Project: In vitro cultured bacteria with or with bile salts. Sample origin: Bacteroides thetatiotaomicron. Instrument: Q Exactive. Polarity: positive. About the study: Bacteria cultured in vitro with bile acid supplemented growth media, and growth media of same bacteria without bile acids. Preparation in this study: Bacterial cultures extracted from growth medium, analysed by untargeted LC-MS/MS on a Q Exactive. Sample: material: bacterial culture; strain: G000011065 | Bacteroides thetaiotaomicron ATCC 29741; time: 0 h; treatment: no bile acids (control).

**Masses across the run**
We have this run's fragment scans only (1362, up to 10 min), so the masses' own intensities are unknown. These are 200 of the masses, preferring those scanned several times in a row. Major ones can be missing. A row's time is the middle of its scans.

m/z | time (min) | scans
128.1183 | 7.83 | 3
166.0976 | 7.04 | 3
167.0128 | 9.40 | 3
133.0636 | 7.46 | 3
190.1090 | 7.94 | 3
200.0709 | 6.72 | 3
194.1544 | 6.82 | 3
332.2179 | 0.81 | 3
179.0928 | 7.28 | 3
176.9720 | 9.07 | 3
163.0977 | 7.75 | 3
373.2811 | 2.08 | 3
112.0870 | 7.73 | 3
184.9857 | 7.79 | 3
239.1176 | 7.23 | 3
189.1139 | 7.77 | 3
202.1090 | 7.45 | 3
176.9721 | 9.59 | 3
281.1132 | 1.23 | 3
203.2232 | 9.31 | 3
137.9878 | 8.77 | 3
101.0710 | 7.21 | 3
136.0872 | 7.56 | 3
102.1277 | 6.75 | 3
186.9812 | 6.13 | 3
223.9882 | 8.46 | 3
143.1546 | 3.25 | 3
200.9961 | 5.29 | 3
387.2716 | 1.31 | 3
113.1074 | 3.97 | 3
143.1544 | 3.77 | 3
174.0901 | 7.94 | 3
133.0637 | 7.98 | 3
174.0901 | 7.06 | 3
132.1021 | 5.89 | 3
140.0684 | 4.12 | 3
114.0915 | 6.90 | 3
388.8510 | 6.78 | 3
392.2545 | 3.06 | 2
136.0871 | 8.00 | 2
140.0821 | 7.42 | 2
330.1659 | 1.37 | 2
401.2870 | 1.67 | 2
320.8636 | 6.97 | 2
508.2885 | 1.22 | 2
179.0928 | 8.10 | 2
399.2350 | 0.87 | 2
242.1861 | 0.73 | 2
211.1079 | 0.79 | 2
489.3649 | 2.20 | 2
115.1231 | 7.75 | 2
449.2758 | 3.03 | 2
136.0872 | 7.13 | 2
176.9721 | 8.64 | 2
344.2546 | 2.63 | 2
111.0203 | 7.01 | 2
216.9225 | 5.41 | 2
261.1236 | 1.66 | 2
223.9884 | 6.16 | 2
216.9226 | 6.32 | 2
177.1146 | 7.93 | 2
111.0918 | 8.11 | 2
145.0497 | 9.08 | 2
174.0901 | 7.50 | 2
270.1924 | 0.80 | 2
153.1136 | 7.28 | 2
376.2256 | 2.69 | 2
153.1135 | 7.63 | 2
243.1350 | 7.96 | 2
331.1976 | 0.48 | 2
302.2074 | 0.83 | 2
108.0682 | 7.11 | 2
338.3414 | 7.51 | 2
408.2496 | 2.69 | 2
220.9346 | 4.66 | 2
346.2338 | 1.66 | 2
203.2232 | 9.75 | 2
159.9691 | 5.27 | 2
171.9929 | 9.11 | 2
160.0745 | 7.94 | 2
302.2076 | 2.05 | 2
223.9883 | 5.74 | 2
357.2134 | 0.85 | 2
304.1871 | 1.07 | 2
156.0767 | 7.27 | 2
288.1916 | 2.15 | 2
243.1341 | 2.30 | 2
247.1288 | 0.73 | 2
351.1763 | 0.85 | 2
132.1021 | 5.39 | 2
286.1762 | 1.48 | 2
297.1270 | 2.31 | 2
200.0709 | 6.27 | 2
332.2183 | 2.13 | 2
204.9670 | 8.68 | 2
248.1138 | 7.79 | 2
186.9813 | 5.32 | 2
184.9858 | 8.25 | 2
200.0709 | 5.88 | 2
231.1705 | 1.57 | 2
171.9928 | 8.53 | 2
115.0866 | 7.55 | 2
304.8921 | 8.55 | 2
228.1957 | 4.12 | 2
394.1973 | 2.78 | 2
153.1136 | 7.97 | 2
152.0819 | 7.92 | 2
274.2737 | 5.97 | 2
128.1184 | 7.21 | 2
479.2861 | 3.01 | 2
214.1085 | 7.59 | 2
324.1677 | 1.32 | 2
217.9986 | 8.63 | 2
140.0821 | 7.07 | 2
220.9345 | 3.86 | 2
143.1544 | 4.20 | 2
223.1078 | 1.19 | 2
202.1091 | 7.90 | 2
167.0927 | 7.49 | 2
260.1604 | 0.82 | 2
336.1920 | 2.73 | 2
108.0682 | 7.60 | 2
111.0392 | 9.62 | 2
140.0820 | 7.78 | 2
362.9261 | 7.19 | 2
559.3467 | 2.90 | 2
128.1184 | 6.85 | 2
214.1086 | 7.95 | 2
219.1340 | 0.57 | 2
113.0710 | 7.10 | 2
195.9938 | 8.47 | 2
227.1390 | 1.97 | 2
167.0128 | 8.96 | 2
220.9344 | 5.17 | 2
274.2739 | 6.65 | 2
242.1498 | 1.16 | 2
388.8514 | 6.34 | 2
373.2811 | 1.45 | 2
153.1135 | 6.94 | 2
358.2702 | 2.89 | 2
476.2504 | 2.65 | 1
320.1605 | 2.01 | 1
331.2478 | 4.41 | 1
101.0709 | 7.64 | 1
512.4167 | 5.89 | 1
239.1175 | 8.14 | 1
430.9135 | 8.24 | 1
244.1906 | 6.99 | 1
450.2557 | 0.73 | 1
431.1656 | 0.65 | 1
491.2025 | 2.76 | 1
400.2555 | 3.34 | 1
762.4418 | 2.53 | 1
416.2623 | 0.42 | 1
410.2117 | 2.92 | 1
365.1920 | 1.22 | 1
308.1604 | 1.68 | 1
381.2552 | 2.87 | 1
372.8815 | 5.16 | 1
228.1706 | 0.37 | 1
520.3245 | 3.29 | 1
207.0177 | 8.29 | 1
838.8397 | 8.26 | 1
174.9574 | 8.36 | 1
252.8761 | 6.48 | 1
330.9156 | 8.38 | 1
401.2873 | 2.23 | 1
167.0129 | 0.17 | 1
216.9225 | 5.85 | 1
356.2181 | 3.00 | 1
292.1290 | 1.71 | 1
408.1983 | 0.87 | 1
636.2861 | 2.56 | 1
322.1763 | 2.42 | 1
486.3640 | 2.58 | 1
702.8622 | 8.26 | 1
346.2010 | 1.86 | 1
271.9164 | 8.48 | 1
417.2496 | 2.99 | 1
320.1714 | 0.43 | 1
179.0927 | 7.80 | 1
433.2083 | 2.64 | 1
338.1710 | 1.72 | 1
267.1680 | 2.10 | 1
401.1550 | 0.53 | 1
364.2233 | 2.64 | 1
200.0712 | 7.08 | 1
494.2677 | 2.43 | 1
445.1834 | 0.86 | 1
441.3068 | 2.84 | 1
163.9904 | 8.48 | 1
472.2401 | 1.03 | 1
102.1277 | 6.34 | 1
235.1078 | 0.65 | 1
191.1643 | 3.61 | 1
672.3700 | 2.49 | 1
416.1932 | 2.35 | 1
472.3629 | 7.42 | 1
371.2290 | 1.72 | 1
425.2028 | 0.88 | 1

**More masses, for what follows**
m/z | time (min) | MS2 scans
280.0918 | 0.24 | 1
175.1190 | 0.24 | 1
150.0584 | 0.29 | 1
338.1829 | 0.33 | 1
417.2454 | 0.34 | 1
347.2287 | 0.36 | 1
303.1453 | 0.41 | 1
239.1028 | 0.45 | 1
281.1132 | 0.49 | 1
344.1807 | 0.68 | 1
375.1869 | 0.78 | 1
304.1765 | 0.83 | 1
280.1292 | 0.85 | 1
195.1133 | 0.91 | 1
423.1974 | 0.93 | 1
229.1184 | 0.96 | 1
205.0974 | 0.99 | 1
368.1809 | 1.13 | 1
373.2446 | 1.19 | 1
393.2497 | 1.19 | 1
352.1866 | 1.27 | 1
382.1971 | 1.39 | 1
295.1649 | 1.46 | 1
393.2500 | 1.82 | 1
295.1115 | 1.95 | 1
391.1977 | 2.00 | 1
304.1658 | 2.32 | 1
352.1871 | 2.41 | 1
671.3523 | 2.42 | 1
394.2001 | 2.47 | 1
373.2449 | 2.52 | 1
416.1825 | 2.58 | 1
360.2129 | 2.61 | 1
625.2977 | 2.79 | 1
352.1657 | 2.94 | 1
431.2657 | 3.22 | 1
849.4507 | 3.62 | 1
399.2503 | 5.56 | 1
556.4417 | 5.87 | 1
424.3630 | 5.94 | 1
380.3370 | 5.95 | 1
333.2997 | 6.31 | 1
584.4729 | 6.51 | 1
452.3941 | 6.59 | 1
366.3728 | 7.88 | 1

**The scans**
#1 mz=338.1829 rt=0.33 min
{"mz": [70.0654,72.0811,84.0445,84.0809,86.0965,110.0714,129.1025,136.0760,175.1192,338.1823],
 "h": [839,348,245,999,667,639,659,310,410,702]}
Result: Tentatively Kyotorphin, N=C(N)NCCCC(NC(=O)C(N)Cc1ccc(O)cc1)C(=O)O or a related isomer (C15H23N5O4, [M+H]+). Confidence 0.50.
Structure candidates for C15H23N5O4 [M+H]+, most likely first: Kyotorphin, N=C(N)NCCCC(NC(=O)C(N)Cc1ccc(O)cc1)C(=O)O 34%; Arginyltyrosine, N=C(N)NCCCC(N)C(=O)NC(Cc1ccc(O)cc1)C(=O)O 26%; something else 40%
Annotated peaks: 338.1823 precursor; 175.1192 C6H15N4O2+; 136.0760 C8H10NO+; 110.0714 C5H8N3+; 86.0965 C5H12N+; 84.0809 C5H10N+; 84.0445 C4H6NO+; 72.0811 C4H10N+; 70.0654 C4H8N+

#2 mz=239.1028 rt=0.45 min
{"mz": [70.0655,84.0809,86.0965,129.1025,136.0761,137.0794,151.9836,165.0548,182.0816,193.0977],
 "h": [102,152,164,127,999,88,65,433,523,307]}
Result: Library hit: Gly-Tyr; C11H14N2O4; [M+H]+; NCC(=O)NC(Cc1ccc(O)cc1)C(=O)O.
Annotated peaks: 193.0977 C10H13N2O2+ (loss of CH2O2); 182.0816 C9H12NO3+ (*NC(Cc1ccc(O)cc1)C(=O)O); 165.0548 C9H9O3+ (*C(Cc1ccc(O)cc1)C(=O)O); 136.0761 C8H10NO+ tyrosine immonium; 86.0965 C5H12N+; 84.0809 C5H10N+; 70.0655 C4H8N+

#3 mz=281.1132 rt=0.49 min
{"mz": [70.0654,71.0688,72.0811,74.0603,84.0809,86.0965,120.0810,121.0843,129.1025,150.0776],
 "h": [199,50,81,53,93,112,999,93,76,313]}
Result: Likely H-phe-asp-oh, NC(Cc1ccccc1)C(=O)NC(CC(=O)O)C(=O)O or a close isomer (C13H16N2O5, [M+H]+). Confidence 0.72.
Annotated peaks: 120.0810 C8H10N+; 86.0965 C5H12N+; 84.0809 C5H10N+; 74.0603 C3H8NO+; 72.0811 C4H10N+; 70.0654 C4H8N+

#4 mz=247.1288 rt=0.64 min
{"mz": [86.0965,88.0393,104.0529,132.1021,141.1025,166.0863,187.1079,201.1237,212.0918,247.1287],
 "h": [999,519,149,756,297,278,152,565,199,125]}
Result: [M+H]+, C10H18N2O5, CC(C)CC(NC(=O)C(N)CC(=O)O)C(=O)O, aspartylleucine [level 2] Regioisomers cannot be ruled out by MS2.
Annotated peaks: 247.1287 precursor; 212.0918 C10H14NO4+ (loss of H2O + NH3); 201.1237 C9H17N2O3+ (loss of CH2O2); 187.1079 C8H15N2O3+ (loss of C2H4O2); 166.0863 C9H12NO2+; 141.1025 C7H13N2O+; 132.1021 C6H14NO2+; 88.0393 C3H6NO2+; 86.0965 C5H12N+

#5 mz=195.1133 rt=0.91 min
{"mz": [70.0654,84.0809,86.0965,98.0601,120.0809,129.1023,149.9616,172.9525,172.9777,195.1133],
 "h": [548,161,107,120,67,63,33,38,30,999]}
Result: Tentatively O=C1C2CCCN2C(=O)C2CCCN12 or a related isomer (C10H14N2O2, [M+H]+). Confidence 0.62.
Annotated peaks: 195.1133 precursor; 120.0809 C8H10N+ (loss of C2H5NO2); 98.0601 C5H8NO+ (loss of C5H7NO); 86.0965 C5H12N+; 84.0809 C5H10N+; 70.0654 C4H8N+

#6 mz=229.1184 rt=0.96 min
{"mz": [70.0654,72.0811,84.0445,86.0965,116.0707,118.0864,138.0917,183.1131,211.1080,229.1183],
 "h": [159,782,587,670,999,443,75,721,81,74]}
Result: Pyroglutamylvaline, C10H16N2O4, [M+H]+, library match (level 2). SMILES CC(C)C(NC(=O)C1CCC(=O)N1)C(=O)O.
Annotated peaks: 229.1183 precursor; 211.1080 C10H15N2O3+ (loss of H2O); 183.1131 C9H15N2O2+ (loss of CH2O2); 138.0917 C8H12NO+ (loss of C2H5NO3); 118.0864 C5H12NO2+; 116.0707 C5H10NO2+; 86.0965 C5H12N+; 84.0445 C4H6NO+ (*C1CCC(=O)N1); 72.0811 C4H10N+ valine immonium; 70.0654 C4H8N+ pyrrolinium (proline/pyrrolidine immonium)

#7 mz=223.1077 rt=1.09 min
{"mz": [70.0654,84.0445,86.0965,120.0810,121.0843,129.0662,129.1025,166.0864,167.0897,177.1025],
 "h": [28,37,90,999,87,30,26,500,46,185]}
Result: Neutral formula C11H14N2O3 ([M+H]+); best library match Glycyl-L-phenylalanine, SMILES NCC(=O)NC(Cc1ccccc1)C(=O)O.
Annotated peaks: 177.1025 C10H13N2O+ (loss of CH2O2); 166.0864 C9H12NO2+ (*NC(Cc1ccccc1)C(=O)O); 120.0810 C8H10N+ phenylalanine immonium

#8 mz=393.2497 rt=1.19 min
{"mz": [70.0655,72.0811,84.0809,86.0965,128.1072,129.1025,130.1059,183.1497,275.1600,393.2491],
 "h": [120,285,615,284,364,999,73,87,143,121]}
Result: Tentatively Lys-Val-Phe, CC(C)C(NC(=O)C(N)CCCCN)C(=O)NC(Cc1ccccc1)C(=O)O or a related isomer (C20H32N4O4, [M+H]+). Confidence 0.51.
Structure candidates for C20H32N4O4 [M+H]+, most likely first: Lys-Val-Phe, CC(C)C(NC(=O)C(N)CCCCN)C(=O)NC(Cc1ccccc1)C(=O)O 16%; something else 84%
Annotated peaks: 393.2491 precursor; 183.1497 C10H19N2O+; 128.1072 C7H14NO+; 86.0965 C5H12N+; 84.0809 C5H10N+; 72.0811 C4H10N+; 70.0655 C4H8N+

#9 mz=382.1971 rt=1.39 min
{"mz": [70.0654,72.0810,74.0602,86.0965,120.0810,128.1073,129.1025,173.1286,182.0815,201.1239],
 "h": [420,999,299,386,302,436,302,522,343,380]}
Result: Tentatively Val-Thr-Tyr, CC(C)C(N)C(=O)NC(C(=O)NC(Cc1ccc(O)cc1)C(=O)O)C(C)O or a related isomer (C18H27N3O6, [M+H]+). Confidence 0.51.
Structure candidates for C18H27N3O6 [M+H]+, most likely first: Val-Thr-Tyr, CC(C)C(N)C(=O)NC(C(=O)NC(Cc1ccc(O)cc1)C(=O)O)C(C)O 10%; Thr-Val-Tyr, CC(C)C(NC(=O)C(N)C(C)O)C(=O)NC(Cc1ccc(O)cc1)C(=O)O 5%; something else 85%
Annotated peaks: 201.1239 C9H17N2O3+; 182.0815 C9H12NO3+; 173.1286 C8H17N2O2+; 128.1073 C7H14NO+; 120.0810 C8H10N+; 86.0965 C5H12N+; 74.0602 C3H8NO+; 72.0810 C4H10N+; 70.0654 C4H8N+

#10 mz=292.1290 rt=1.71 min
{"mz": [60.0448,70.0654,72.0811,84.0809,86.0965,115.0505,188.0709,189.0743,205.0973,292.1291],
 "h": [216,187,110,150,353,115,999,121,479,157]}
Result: Likely NC(CO)C(=O)NC(Cc1c[nH]c2ccccc12)C(=O)O or a close isomer (C14H17N3O4, [M+H]+). Confidence 0.73.
Annotated peaks: 292.1291 precursor; 205.0973 C11H13N2O2+ (loss of C3H5NO2); 188.0709 C11H10NO2+; 115.0505 C4H7N2O2+; 86.0965 C5H12N+; 84.0809 C5H10N+; 72.0811 C4H10N+; 70.0654 C4H8N+; 60.0448 C2H6NO+

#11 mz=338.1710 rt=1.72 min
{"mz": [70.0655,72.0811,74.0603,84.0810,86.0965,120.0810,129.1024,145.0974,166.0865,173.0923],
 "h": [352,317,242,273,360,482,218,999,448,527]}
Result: Tentatively Thr-Ala-Phe, CC(NC(=O)C(N)C(C)O)C(=O)NC(Cc1ccccc1)C(=O)O or a related isomer (C16H23N3O5, [M+H]+). Confidence 0.52.
Structure candidates for C16H23N3O5 [M+H]+, most likely first: Thr-Ala-Phe, CC(NC(=O)C(N)C(C)O)C(=O)NC(Cc1ccccc1)C(=O)O 27%; Ala-Thr-Phe, CC(N)C(=O)NC(C(=O)NC(Cc1ccccc1)C(=O)O)C(C)O 5%; something else 68%
Annotated peaks: 173.0923 C7H13N2O3+; 166.0865 C9H12NO2+; 145.0974 C6H13N2O2+; 120.0810 C8H10N+; 86.0965 C5H12N+; 84.0810 C5H10N+; 74.0603 C3H8NO+; 72.0811 C4H10N+; 70.0655 C4H8N+

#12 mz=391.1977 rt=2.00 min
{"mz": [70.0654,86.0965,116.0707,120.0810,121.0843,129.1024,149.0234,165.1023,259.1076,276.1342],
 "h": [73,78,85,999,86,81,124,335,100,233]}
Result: Tentatively Phe-Gln-Pro, NC(=O)CCC(NC(=O)C(N)Cc1ccccc1)C(=O)N1CCCC1C(=O)O or a related isomer (C19H26N4O5, [M+H]+). Confidence 0.68. Class: Carboxylic acids and derivatives.
Annotated peaks: 276.1342 C14H18N3O3+; 259.1076 C14H15N2O3+; 165.1023 C9H13N2O+; 149.0234 C8H5O3+; 120.0810 C8H10N+; 116.0707 C5H10NO2+; 86.0965 C5H12N+; 70.0654 C4H8N+

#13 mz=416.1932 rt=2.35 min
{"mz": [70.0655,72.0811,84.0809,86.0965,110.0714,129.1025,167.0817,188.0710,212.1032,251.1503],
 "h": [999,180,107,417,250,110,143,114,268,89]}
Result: Tentatively NC(=O)CC(NC(=O)C1CCCN1)C(=O)NC(Cc1c[nH]c2ccccc12)C(=O)O or a related isomer (C20H25N5O5, [M+H]+). Confidence 0.68. Class: Carboxylic acids and derivatives.
Annotated peaks: 251.1503 C12H19N4O2+; 212.1032 C9H14N3O3+; 188.0710 C11H10NO2+; 167.0817 C8H11N2O2+; 110.0714 C5H8N3+; 86.0965 C5H12N+; 84.0809 C5H10N+; 72.0811 C4H10N+; 70.0655 C4H8N+

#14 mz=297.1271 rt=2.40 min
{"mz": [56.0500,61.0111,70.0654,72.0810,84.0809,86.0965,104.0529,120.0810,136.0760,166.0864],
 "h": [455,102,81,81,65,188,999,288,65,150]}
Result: C14H20N2O3S, seen as [M+H]+. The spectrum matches H-Met-Phe-OH, CSCCC(N)C(=O)NC(Cc1ccccc1)C(=O)O (MSI level 2).
Annotated peaks: 166.0864 C9H12NO2+ (*NC(Cc1ccccc1)C(=O)O); 120.0810 C8H10N+ phenylalanine immonium; 104.0529 C4H10NS+ (*C(N)CCSC); 86.0965 C5H12N+; 84.0809 C5H10N+; 72.0810 C4H10N+; 70.0654 C4H8N+; 61.0111 C2H5S+; 56.0500 C3H6N+

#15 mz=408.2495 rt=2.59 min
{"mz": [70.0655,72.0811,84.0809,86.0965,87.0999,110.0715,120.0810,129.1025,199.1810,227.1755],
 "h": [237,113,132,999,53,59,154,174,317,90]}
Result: Tentatively Leu-Ile-Tyr, CCC(C)C(NC(=O)C(N)CC(C)C)C(=O)NC(Cc1ccc(O)cc1)C(=O)O or a related isomer (C21H33N3O5, [M+H]+). Confidence 0.52.
Structure candidates for C21H33N3O5 [M+H]+, most likely first: Leu-Ile-Tyr, CCC(C)C(NC(=O)C(N)CC(C)C)C(=O)NC(Cc1ccc(O)cc1)C(=O)O 5%; Leu-Leu-Tyr, CC(C)CC(N)C(=O)NC(CC(C)C)C(=O)NC(Cc1ccc(O)cc1)C(=O)O 5%; Ile-Ile-Tyr, CCC(C)C(N)C(=O)NC(C(=O)NC(Cc1ccc(O)cc1)C(=O)O)C(C)CC 3%; Ile-Leu-Tyr, CCC(C)C(N)C(=O)NC(CC(C)C)C(=O)NC(Cc1ccc(O)cc1)C(=O)O 3%; something else 84%
Annotated peaks: 227.1755 C12H23N2O2+; 199.1810 C11H23N2O+; 120.0810 C8H10N+; 110.0715 C5H8N3+; 86.0965 C5H12N+; 84.0809 C5H10N+; 72.0811 C4H10N+; 70.0655 C4H8N+

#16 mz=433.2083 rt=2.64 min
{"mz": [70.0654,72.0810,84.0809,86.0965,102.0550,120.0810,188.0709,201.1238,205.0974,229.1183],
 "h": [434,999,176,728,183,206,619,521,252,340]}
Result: Tentatively CC(C)C(N)C(=O)NC(CCC(=O)O)C(=O)NC(Cc1c[nH]c2ccccc12)C(=O)O or a related isomer (C21H28N4O6, [M+H]+). Confidence 0.52. Class: Polypeptides.
Structure candidates for C21H28N4O6 [M+H]+, most likely first: CC(C)C(N)C(=O)NC(CCC(=O)O)C(=O)NC(Cc1c[nH]c2ccccc12)C(=O)O 34%; CC(C)C(NC(=O)C(N)CCC(=O)O)C(=O)NC(Cc1c[nH]c2ccccc12)C(=O)O 7%; something else 59%
Annotated peaks: 229.1183 C10H17N2O4+; 205.0974 C11H13N2O2+; 201.1238 C9H17N2O3+; 188.0709 C11H10NO2+; 120.0810 C8H10N+; 102.0550 C4H8NO2+; 86.0965 C5H12N+; 84.0809 C5H10N+; 72.0810 C4H10N+; 70.0654 C4H8N+

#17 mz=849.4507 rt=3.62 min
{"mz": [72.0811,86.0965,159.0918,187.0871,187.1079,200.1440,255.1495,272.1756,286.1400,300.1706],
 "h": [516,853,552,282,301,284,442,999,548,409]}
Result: Tentatively CCC(C)C(NC(=O)C(N)Cc1c[nH]c2ccccc12)C(=O)NC(CC(C)C)C(=O)NCC(=O)NC(CC(=O)O)C(=O)NC(C(=O)NC(Cc1ccccc1)C(=O)O)C(C)C or a related isomer (C43H60N8O10, [M+H]+). Confidence 0.52. Class: Polypeptides.
Annotated peaks: 300.1706 C17H22N3O2+; 286.1400 C12H20N3O5+; 272.1756 C16H22N3O+; 255.1495 C16H19N2O+; 200.1440 C14H18N+; 187.1079 C8H15N2O3+; 187.0871 C11H11N2O+; 159.0918 C10H11N2+; 86.0965 C5H12N+; 72.0811 C4H10N+

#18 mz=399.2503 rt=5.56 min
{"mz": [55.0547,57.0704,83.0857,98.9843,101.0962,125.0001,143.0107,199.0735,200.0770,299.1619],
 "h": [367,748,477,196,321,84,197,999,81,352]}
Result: Tri(butoxyethyl)phosphate, CCCCOCCOP(=O)(OCCOCCCC)OCCOCCCC; C18H39O7P, [M+H]+. No standard was run. Confidence 0.96.
Structure candidates for C18H39O7P [M+H]+, most likely first: Tri(butoxyethyl)phosphate, CCCCOCCOP(=O)(OCCOCCCC)OCCOCCCC 96%; something else 4%
Annotated peaks: 299.1619 C12H28O6P+ (*OP(=O)(OCCOCCCC)OCCOCCCC); 199.0735 C6H16O5P+; 143.0107 C2H8O5P+; 125.0001 C2H6O4P+; 101.0962 C6H13O+ (*CCOCCCC); 98.9843 H4O4P+; 83.0857 C6H11+; 57.0704 C4H9+ (*CCCC); 55.0547 C4H7+

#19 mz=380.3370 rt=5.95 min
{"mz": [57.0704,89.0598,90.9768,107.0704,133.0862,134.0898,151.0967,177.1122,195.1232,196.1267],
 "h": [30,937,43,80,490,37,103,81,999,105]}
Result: Tentatively 3,6,9,12-Tetraoxatetracosan-1-ol, CCCCCCCCCCCCOCCOCCOCCOCCO or a related isomer (C20H42O5, [M+NH4]+). Confidence 0.69.
Annotated peaks: 195.1232 C8H19O5+; 151.0967 C6H15O4+; 107.0704 C4H11O3+

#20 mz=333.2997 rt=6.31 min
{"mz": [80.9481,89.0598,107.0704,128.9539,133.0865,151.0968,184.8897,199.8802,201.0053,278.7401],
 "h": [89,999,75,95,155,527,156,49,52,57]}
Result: Tentatively 2-[2-(2-tridecoxyethoxy)ethoxy]ethanol, CCCCCCCCCCCCCOCCOCCOCCO or a related isomer (C19H40O4, [M+H]+). Confidence 0.69.
Annotated peaks: 151.0968 C6H15O4+; 107.0704 C4H11O3+

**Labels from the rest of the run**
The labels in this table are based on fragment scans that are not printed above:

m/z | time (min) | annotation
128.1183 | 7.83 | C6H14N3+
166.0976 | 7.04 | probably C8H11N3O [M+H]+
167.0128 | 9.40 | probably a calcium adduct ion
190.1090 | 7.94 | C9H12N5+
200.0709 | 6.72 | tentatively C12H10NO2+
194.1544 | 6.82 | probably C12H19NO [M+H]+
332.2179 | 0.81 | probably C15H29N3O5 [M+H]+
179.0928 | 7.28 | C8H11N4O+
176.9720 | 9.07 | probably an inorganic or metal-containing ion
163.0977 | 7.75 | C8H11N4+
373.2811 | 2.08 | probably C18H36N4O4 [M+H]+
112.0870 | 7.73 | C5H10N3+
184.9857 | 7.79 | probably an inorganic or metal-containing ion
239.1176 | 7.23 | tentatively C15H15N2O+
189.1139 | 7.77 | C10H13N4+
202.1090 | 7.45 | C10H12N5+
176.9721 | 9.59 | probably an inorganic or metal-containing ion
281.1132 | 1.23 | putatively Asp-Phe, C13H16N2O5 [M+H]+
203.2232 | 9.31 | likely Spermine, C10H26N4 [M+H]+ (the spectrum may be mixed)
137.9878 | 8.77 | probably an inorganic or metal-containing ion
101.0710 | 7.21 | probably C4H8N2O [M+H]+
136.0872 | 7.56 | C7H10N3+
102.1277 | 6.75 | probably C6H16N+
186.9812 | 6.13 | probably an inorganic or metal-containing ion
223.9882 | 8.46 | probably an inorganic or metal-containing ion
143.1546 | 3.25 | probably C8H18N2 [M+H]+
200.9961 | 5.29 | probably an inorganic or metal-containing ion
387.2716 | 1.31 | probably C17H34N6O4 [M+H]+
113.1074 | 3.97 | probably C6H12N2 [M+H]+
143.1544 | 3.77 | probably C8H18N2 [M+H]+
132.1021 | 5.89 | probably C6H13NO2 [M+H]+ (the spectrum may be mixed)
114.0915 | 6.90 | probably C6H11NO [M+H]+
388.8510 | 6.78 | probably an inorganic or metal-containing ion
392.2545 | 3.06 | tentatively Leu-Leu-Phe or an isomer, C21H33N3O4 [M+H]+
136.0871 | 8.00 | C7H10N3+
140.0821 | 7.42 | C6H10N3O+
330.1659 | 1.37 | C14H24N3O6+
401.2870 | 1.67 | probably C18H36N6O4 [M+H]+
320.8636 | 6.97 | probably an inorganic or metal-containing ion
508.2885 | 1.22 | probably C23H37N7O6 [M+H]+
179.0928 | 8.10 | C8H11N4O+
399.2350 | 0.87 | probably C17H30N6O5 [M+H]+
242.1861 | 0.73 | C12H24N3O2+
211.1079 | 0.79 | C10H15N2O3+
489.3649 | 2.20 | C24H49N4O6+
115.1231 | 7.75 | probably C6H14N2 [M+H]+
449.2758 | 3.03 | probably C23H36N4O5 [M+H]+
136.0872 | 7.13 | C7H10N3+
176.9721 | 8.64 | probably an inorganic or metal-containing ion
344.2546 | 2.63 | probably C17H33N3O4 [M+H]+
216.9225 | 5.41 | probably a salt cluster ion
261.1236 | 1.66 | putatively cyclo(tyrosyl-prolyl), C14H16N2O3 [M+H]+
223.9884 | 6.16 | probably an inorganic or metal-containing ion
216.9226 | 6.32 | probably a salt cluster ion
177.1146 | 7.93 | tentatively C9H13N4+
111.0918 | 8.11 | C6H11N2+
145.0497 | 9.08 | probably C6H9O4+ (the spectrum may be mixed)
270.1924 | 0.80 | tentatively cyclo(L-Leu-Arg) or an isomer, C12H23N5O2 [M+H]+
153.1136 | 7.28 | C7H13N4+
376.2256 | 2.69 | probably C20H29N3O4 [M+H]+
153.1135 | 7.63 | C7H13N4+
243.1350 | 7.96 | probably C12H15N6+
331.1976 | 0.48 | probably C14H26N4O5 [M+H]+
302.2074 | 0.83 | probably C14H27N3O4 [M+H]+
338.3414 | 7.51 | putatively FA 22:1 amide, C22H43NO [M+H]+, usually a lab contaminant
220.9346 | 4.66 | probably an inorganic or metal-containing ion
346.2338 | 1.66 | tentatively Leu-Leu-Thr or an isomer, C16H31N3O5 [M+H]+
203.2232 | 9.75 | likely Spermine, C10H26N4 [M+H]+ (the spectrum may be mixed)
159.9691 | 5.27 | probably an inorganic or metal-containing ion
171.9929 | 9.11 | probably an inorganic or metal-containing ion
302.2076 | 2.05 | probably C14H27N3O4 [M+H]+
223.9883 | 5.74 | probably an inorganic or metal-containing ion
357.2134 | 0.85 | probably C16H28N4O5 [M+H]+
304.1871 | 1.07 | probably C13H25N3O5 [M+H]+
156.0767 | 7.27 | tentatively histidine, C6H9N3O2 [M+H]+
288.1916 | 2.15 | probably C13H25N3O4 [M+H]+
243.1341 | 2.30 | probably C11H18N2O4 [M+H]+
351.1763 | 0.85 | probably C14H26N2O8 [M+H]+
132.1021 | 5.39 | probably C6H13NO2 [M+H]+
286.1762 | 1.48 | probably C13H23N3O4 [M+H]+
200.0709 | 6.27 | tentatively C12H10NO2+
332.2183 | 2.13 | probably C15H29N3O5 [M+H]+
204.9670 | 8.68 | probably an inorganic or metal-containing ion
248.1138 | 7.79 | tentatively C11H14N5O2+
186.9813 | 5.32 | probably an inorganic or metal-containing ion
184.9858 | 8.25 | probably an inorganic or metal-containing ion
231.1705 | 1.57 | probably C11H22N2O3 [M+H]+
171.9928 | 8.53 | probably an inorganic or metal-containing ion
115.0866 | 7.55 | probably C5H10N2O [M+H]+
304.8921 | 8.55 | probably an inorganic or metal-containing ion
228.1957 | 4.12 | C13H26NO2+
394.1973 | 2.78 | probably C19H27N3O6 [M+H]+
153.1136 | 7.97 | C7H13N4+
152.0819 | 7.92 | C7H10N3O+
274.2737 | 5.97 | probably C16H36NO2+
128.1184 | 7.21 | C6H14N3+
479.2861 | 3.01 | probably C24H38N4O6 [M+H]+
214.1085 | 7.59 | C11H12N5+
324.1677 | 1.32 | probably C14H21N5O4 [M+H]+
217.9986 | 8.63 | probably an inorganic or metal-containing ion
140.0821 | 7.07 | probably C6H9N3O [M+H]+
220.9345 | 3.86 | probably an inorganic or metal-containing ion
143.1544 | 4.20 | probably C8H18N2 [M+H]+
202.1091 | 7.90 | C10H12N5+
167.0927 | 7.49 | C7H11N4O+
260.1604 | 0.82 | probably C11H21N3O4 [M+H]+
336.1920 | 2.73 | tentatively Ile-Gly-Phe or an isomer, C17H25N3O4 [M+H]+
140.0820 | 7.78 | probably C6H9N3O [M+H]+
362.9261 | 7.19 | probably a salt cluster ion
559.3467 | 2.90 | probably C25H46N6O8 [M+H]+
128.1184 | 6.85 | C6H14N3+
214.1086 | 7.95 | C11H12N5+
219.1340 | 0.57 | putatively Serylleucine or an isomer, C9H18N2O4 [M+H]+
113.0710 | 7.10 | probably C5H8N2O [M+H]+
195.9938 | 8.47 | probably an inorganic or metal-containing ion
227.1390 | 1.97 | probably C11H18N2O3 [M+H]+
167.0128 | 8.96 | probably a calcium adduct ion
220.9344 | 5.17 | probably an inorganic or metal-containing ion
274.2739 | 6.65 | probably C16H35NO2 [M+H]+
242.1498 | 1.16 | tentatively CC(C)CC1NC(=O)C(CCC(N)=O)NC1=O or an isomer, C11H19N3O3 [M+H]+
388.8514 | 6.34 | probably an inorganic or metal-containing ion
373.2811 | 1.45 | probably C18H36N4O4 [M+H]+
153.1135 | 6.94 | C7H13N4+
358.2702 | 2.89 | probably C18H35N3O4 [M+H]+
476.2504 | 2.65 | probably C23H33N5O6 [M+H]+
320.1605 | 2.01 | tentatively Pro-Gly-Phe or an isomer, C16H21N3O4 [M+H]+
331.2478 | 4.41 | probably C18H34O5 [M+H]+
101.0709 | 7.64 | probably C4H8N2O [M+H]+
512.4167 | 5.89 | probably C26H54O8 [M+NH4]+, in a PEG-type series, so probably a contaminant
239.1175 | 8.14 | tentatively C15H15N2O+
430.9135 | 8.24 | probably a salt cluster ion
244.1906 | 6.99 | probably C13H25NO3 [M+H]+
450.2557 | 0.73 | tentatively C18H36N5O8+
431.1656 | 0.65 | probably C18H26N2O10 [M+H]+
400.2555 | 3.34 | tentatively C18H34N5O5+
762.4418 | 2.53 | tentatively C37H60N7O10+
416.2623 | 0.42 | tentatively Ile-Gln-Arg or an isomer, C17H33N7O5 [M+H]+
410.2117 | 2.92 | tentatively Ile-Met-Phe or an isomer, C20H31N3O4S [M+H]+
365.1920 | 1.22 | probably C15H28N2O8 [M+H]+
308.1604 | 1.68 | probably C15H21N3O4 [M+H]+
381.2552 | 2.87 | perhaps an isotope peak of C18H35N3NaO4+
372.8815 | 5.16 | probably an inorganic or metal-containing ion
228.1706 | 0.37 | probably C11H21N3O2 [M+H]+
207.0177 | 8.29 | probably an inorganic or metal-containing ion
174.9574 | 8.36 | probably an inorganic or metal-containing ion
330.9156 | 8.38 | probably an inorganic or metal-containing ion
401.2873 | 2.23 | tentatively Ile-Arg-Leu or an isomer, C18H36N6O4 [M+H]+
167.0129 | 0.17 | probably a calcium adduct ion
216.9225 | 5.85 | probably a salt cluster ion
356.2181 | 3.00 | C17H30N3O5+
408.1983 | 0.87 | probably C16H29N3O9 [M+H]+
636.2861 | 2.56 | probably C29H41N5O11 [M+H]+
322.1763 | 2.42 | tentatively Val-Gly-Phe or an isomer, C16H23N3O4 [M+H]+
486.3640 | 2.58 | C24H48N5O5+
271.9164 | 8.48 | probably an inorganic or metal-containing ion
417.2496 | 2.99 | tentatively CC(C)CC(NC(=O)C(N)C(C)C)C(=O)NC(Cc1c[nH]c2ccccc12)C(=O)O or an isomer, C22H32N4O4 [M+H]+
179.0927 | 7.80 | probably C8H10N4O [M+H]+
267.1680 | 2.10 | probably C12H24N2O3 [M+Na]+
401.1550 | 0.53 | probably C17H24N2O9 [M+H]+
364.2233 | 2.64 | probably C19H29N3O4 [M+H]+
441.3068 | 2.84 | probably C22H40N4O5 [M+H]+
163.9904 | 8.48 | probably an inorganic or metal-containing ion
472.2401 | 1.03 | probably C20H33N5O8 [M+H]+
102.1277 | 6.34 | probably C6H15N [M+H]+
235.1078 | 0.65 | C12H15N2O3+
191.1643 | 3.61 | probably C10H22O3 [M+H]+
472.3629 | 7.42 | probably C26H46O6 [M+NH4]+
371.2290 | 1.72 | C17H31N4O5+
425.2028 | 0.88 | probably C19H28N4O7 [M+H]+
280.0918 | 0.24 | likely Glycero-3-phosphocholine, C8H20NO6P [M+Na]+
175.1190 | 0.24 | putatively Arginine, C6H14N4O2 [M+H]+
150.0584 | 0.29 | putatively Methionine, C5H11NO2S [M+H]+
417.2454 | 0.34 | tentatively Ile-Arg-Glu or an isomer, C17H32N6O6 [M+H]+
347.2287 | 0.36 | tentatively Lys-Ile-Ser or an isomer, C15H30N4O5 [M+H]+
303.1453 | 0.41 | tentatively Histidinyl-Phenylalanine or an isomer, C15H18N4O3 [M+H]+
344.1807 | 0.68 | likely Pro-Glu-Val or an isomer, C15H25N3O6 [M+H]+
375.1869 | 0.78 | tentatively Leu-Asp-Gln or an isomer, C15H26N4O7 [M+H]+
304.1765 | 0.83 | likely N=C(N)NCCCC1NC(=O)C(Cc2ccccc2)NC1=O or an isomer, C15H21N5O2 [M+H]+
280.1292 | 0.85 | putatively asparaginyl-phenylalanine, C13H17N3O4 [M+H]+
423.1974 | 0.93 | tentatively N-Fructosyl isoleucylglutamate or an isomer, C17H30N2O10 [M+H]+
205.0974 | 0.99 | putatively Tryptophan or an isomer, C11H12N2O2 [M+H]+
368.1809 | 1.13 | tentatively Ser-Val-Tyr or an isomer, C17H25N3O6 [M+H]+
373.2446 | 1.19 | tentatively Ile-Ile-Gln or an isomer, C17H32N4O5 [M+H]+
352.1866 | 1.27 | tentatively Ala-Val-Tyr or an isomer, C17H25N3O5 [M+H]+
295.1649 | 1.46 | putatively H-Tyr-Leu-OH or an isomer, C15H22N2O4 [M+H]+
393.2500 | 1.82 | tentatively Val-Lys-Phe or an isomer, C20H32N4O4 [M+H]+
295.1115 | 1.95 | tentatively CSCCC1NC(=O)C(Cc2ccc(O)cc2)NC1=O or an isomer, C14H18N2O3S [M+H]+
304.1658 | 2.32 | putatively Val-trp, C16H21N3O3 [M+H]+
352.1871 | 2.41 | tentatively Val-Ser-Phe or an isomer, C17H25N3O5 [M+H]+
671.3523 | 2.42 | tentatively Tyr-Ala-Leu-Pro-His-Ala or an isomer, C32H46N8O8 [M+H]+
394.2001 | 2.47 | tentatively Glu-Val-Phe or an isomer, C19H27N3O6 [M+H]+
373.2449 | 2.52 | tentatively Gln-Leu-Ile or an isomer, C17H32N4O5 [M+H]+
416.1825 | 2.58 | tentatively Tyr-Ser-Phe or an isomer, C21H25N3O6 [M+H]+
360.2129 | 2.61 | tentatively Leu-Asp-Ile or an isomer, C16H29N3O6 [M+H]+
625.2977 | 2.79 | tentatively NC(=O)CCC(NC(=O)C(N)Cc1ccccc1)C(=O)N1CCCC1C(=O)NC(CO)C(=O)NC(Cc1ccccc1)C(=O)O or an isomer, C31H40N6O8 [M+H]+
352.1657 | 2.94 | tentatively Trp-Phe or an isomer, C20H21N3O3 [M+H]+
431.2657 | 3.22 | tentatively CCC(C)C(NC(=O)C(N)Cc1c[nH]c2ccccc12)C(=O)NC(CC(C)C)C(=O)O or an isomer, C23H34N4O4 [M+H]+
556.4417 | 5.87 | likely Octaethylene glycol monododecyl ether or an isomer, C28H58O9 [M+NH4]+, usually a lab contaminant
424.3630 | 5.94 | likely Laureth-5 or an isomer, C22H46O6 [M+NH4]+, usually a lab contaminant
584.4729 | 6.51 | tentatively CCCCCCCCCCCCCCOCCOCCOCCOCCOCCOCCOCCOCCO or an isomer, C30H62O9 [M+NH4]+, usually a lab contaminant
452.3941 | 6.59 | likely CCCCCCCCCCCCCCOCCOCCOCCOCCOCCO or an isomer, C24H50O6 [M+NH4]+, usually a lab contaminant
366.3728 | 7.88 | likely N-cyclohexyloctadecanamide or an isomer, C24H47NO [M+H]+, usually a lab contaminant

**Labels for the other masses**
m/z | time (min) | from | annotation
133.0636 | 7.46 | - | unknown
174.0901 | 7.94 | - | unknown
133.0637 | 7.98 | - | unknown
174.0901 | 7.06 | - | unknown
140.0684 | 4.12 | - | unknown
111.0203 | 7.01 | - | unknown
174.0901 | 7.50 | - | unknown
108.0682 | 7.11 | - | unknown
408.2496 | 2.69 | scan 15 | tentatively Leu-Ile-Tyr or an isomer, C21H33N3O5 [M+H]+
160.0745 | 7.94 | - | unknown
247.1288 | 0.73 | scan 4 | putatively aspartylleucine or an isomer, C10H18N2O5 [M+H]+
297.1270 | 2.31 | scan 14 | putatively H-Met-Phe-OH, C14H20N2O3S [M+H]+
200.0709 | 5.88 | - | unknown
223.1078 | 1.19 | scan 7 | putatively Glycyl-L-phenylalanine, C11H14N2O3 [M+H]+
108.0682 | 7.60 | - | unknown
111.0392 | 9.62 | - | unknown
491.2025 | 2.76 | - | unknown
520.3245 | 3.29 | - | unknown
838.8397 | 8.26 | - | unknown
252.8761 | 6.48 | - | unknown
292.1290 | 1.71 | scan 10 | likely NC(CO)C(=O)NC(Cc1c[nH]c2ccccc12)C(=O)O or an isomer, C14H17N3O4 [M+H]+
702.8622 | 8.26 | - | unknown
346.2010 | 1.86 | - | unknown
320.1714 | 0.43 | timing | probably [M+NH4]+ of the molecule that gives 303.1453 (tentatively Histidinyl-Phenylalanine or an isomer)
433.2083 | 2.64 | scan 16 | tentatively CC(C)C(N)C(=O)NC(CCC(=O)O)C(=O)NC(Cc1c[nH]c2ccccc12)C(=O)O or an isomer, C21H28N4O6 [M+H]+
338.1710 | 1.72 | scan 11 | tentatively Thr-Ala-Phe or an isomer, C16H23N3O5 [M+H]+
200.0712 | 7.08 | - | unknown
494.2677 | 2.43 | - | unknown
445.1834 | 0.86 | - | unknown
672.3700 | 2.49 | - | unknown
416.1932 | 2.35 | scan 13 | tentatively NC(=O)CC(NC(=O)C1CCCN1)C(=O)NC(Cc1c[nH]c2ccccc12)C(=O)O or an isomer, C20H25N5O5 [M+H]+
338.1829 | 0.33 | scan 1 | tentatively Kyotorphin or an isomer, C15H23N5O4 [M+H]+
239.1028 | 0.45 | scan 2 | putatively Gly-Tyr, C11H14N2O4 [M+H]+
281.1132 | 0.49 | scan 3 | likely H-phe-asp-oh or an isomer, C13H16N2O5 [M+H]+
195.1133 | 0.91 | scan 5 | tentatively O=C1C2CCCN2C(=O)C2CCCN12 or an isomer, C10H14N2O2 [M+H]+
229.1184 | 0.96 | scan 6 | putatively Pyroglutamylvaline, C10H16N2O4 [M+H]+
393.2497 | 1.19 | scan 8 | tentatively Lys-Val-Phe or an isomer, C20H32N4O4 [M+H]+
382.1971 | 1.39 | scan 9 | tentatively Val-Thr-Tyr or an isomer, C18H27N3O6 [M+H]+
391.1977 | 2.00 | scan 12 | tentatively Phe-Gln-Pro or an isomer, C19H26N4O5 [M+H]+
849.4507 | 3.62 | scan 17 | tentatively CCC(C)C(NC(=O)C(N)Cc1c[nH]c2ccccc12)C(=O)NC(CC(C)C)C(=O)NCC(=O)NC(CC(=O)O)C(=O)NC(C(=O)NC(Cc1ccccc1)C(=O)O)C(C)C or an isomer, C43H60N8O10 [M+H]+
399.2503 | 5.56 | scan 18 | Tri(butoxyethyl)phosphate, C18H39O7P [M+H]+, usually a lab contaminant
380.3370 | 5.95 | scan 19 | tentatively 3,6,9,12-Tetraoxatetracosan-1-ol or an isomer, C20H42O5 [M+NH4]+, usually a lab contaminant
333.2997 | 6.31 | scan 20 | tentatively 2-[2-(2-tridecoxyethoxy)ethoxy]ethanol or an isomer, C19H40O4 [M+H]+, usually a lab contaminant

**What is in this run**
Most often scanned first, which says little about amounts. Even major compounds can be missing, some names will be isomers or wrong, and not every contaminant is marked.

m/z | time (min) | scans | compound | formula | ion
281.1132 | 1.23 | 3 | putatively Asp-Phe | C13H16N2O5 | [M+H]+
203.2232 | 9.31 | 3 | likely Spermine (the spectrum may be mixed) | C10H26N4 | [M+H]+
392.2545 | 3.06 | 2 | tentatively Leu-Leu-Phe or an isomer | C21H33N3O4 | [M+H]+
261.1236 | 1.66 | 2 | putatively cyclo(tyrosyl-prolyl) | C14H16N2O3 | [M+H]+
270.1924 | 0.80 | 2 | tentatively cyclo(L-Leu-Arg) or an isomer | C12H23N5O2 | [M+H]+
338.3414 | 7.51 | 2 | putatively FA 22:1 amide, usually a lab contaminant | C22H43NO | [M+H]+
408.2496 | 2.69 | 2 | tentatively Leu-Ile-Tyr or an isomer | C21H33N3O5 | [M+H]+
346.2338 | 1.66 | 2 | tentatively Leu-Leu-Thr or an isomer | C16H31N3O5 | [M+H]+
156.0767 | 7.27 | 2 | tentatively histidine | C6H9N3O2 | [M+H]+
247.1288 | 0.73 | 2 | putatively aspartylleucine or an isomer | C10H18N2O5 | [M+H]+
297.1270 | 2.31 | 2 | putatively H-Met-Phe-OH | C14H20N2O3S | [M+H]+
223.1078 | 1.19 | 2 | putatively Glycyl-L-phenylalanine | C11H14N2O3 | [M+H]+
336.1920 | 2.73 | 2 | tentatively Ile-Gly-Phe or an isomer | C17H25N3O4 | [M+H]+
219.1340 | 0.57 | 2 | putatively Serylleucine or an isomer | C9H18N2O4 | [M+H]+
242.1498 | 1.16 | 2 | tentatively CC(C)CC1NC(=O)C(CCC(N)=O)NC1=O or an isomer | C11H19N3O3 | [M+H]+
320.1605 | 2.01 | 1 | tentatively Pro-Gly-Phe or an isomer | C16H21N3O4 | [M+H]+
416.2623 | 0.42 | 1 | tentatively Ile-Gln-Arg or an isomer | C17H33N7O5 | [M+H]+
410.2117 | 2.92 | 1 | tentatively Ile-Met-Phe or an isomer | C20H31N3O4S | [M+H]+
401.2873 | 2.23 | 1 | tentatively Ile-Arg-Leu or an isomer | C18H36N6O4 | [M+H]+
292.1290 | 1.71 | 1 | likely NC(CO)C(=O)NC(Cc1c[nH]c2ccccc12)C(=O)O or an isomer | C14H17N3O4 | [M+H]+
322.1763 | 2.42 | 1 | tentatively Val-Gly-Phe or an isomer | C16H23N3O4 | [M+H]+
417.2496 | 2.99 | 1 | tentatively CC(C)CC(NC(=O)C(N)C(C)C)C(=O)NC(Cc1c[nH]c2ccccc12)C(=O)O or an isomer | C22H32N4O4 | [M+H]+
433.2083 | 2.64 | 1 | tentatively CC(C)C(N)C(=O)NC(CCC(=O)O)C(=O)NC(Cc1c[nH]c2ccccc12)C(=O)O or an isomer | C21H28N4O6 | [M+H]+
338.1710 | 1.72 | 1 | tentatively Thr-Ala-Phe or an isomer | C16H23N3O5 | [M+H]+
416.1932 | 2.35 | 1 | tentatively NC(=O)CC(NC(=O)C1CCCN1)C(=O)NC(Cc1c[nH]c2ccccc12)C(=O)O or an isomer | C20H25N5O5 | [M+H]+
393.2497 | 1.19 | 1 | tentatively Lys-Val-Phe or an isomer | C20H32N4O4 | [M+H]+
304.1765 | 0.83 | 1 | likely N=C(N)NCCCC1NC(=O)C(Cc2ccccc2)NC1=O or an isomer | C15H21N5O2 | [M+H]+
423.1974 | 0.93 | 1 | tentatively N-Fructosyl isoleucylglutamate or an isomer | C17H30N2O10 | [M+H]+
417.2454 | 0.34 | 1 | tentatively Ile-Arg-Glu or an isomer | C17H32N6O6 | [M+H]+
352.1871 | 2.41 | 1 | tentatively Val-Ser-Phe or an isomer | C17H25N3O5 | [M+H]+
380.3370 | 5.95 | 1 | tentatively 3,6,9,12-Tetraoxatetracosan-1-ol or an isomer, usually a lab contaminant | C20H42O5 | [M+NH4]+
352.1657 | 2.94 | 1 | tentatively Trp-Phe or an isomer | C20H21N3O3 | [M+H]+
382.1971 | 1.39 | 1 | tentatively Val-Thr-Tyr or an isomer | C18H27N3O6 | [M+H]+
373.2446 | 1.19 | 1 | tentatively Ile-Ile-Gln or an isomer | C17H32N4O5 | [M+H]+
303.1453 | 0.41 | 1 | tentatively Histidinyl-Phenylalanine or an isomer | C15H18N4O3 | [M+H]+
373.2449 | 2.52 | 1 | tentatively Gln-Leu-Ile or an isomer | C17H32N4O5 | [M+H]+
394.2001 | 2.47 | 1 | tentatively Glu-Val-Phe or an isomer | C19H27N3O6 | [M+H]+
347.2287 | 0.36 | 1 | tentatively Lys-Ile-Ser or an isomer | C15H30N4O5 | [M+H]+
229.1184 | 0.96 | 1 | putatively Pyroglutamylvaline | C10H16N2O4 | [M+H]+
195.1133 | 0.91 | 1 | tentatively O=C1C2CCCN2C(=O)C2CCCN12 or an isomer | C10H14N2O2 | [M+H]+
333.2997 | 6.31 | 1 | tentatively 2-[2-(2-tridecoxyethoxy)ethoxy]ethanol or an isomer, usually a lab contaminant | C19H40O4 | [M+H]+
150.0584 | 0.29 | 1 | putatively Methionine | C5H11NO2S | [M+H]+
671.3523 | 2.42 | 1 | tentatively Tyr-Ala-Leu-Pro-His-Ala or an isomer | C32H46N8O8 | [M+H]+
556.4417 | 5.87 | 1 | likely Octaethylene glycol monododecyl ether or an isomer, usually a lab contaminant | C28H58O9 | [M+NH4]+
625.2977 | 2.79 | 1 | tentatively NC(=O)CCC(NC(=O)C(N)Cc1ccccc1)C(=O)N1CCCC1C(=O)NC(CO)C(=O)NC(Cc1ccccc1)C(=O)O or an isomer | C31H40N6O8 | [M+H]+
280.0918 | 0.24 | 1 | likely Glycero-3-phosphocholine | C8H20NO6P | [M+Na]+
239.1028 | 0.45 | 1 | putatively Gly-Tyr | C11H14N2O4 | [M+H]+
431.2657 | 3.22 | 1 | tentatively CCC(C)C(NC(=O)C(N)Cc1c[nH]c2ccccc12)C(=O)NC(CC(C)C)C(=O)O or an isomer | C23H34N4O4 | [M+H]+
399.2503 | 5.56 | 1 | Tri(butoxyethyl)phosphate, usually a lab contaminant | C18H39O7P | [M+H]+
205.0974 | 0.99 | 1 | putatively Tryptophan or an isomer | C11H12N2O2 | [M+H]+
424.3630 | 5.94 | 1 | likely Laureth-5 or an isomer, usually a lab contaminant | C22H46O6 | [M+NH4]+
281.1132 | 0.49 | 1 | likely H-phe-asp-oh or an isomer | C13H16N2O5 | [M+H]+
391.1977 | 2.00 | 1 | tentatively Phe-Gln-Pro or an isomer | C19H26N4O5 | [M+H]+
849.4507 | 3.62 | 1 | tentatively CCC(C)C(NC(=O)C(N)Cc1c[nH]c2ccccc12)C(=O)NC(CC(C)C)C(=O)NCC(=O)NC(CC(=O)O)C(=O)NC(C(=O)NC(Cc1ccccc1)C(=O)O)C(C)C or an isomer | C43H60N8O10 | [M+H]+
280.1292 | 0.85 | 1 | putatively asparaginyl-phenylalanine | C13H17N3O4 | [M+H]+
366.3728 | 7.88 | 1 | likely N-cyclohexyloctadecanamide or an isomer, usually a lab contaminant | C24H47NO | [M+H]+
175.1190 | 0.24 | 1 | putatively Arginine | C6H14N4O2 | [M+H]+
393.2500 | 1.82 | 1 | tentatively Val-Lys-Phe or an isomer | C20H32N4O4 | [M+H]+
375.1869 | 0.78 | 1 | tentatively Leu-Asp-Gln or an isomer | C15H26N4O7 | [M+H]+
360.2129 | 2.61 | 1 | tentatively Leu-Asp-Ile or an isomer | C16H29N3O6 | [M+H]+
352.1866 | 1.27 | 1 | tentatively Ala-Val-Tyr or an isomer | C17H25N3O5 | [M+H]+
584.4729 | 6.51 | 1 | tentatively CCCCCCCCCCCCCCOCCOCCOCCOCCOCCOCCOCCOCCO or an isomer, usually a lab contaminant | C30H62O9 | [M+NH4]+
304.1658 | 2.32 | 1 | putatively Val-trp | C16H21N3O3 | [M+H]+
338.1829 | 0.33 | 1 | tentatively Kyotorphin or an isomer | C15H23N5O4 | [M+H]+
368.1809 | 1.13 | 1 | tentatively Ser-Val-Tyr or an isomer | C17H25N3O6 | [M+H]+
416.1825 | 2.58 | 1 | tentatively Tyr-Ser-Phe or an isomer | C21H25N3O6 | [M+H]+
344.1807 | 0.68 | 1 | likely Pro-Glu-Val or an isomer | C15H25N3O6 | [M+H]+
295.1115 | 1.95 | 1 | tentatively CSCCC1NC(=O)C(Cc2ccc(O)cc2)NC1=O or an isomer | C14H18N2O3S | [M+H]+
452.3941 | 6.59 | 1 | likely CCCCCCCCCCCCCCOCCOCCOCCOCCOCCO or an isomer, usually a lab contaminant | C24H50O6 | [M+NH4]+
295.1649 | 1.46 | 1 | putatively H-Tyr-Leu-OH or an isomer | C15H22N2O4 | [M+H]+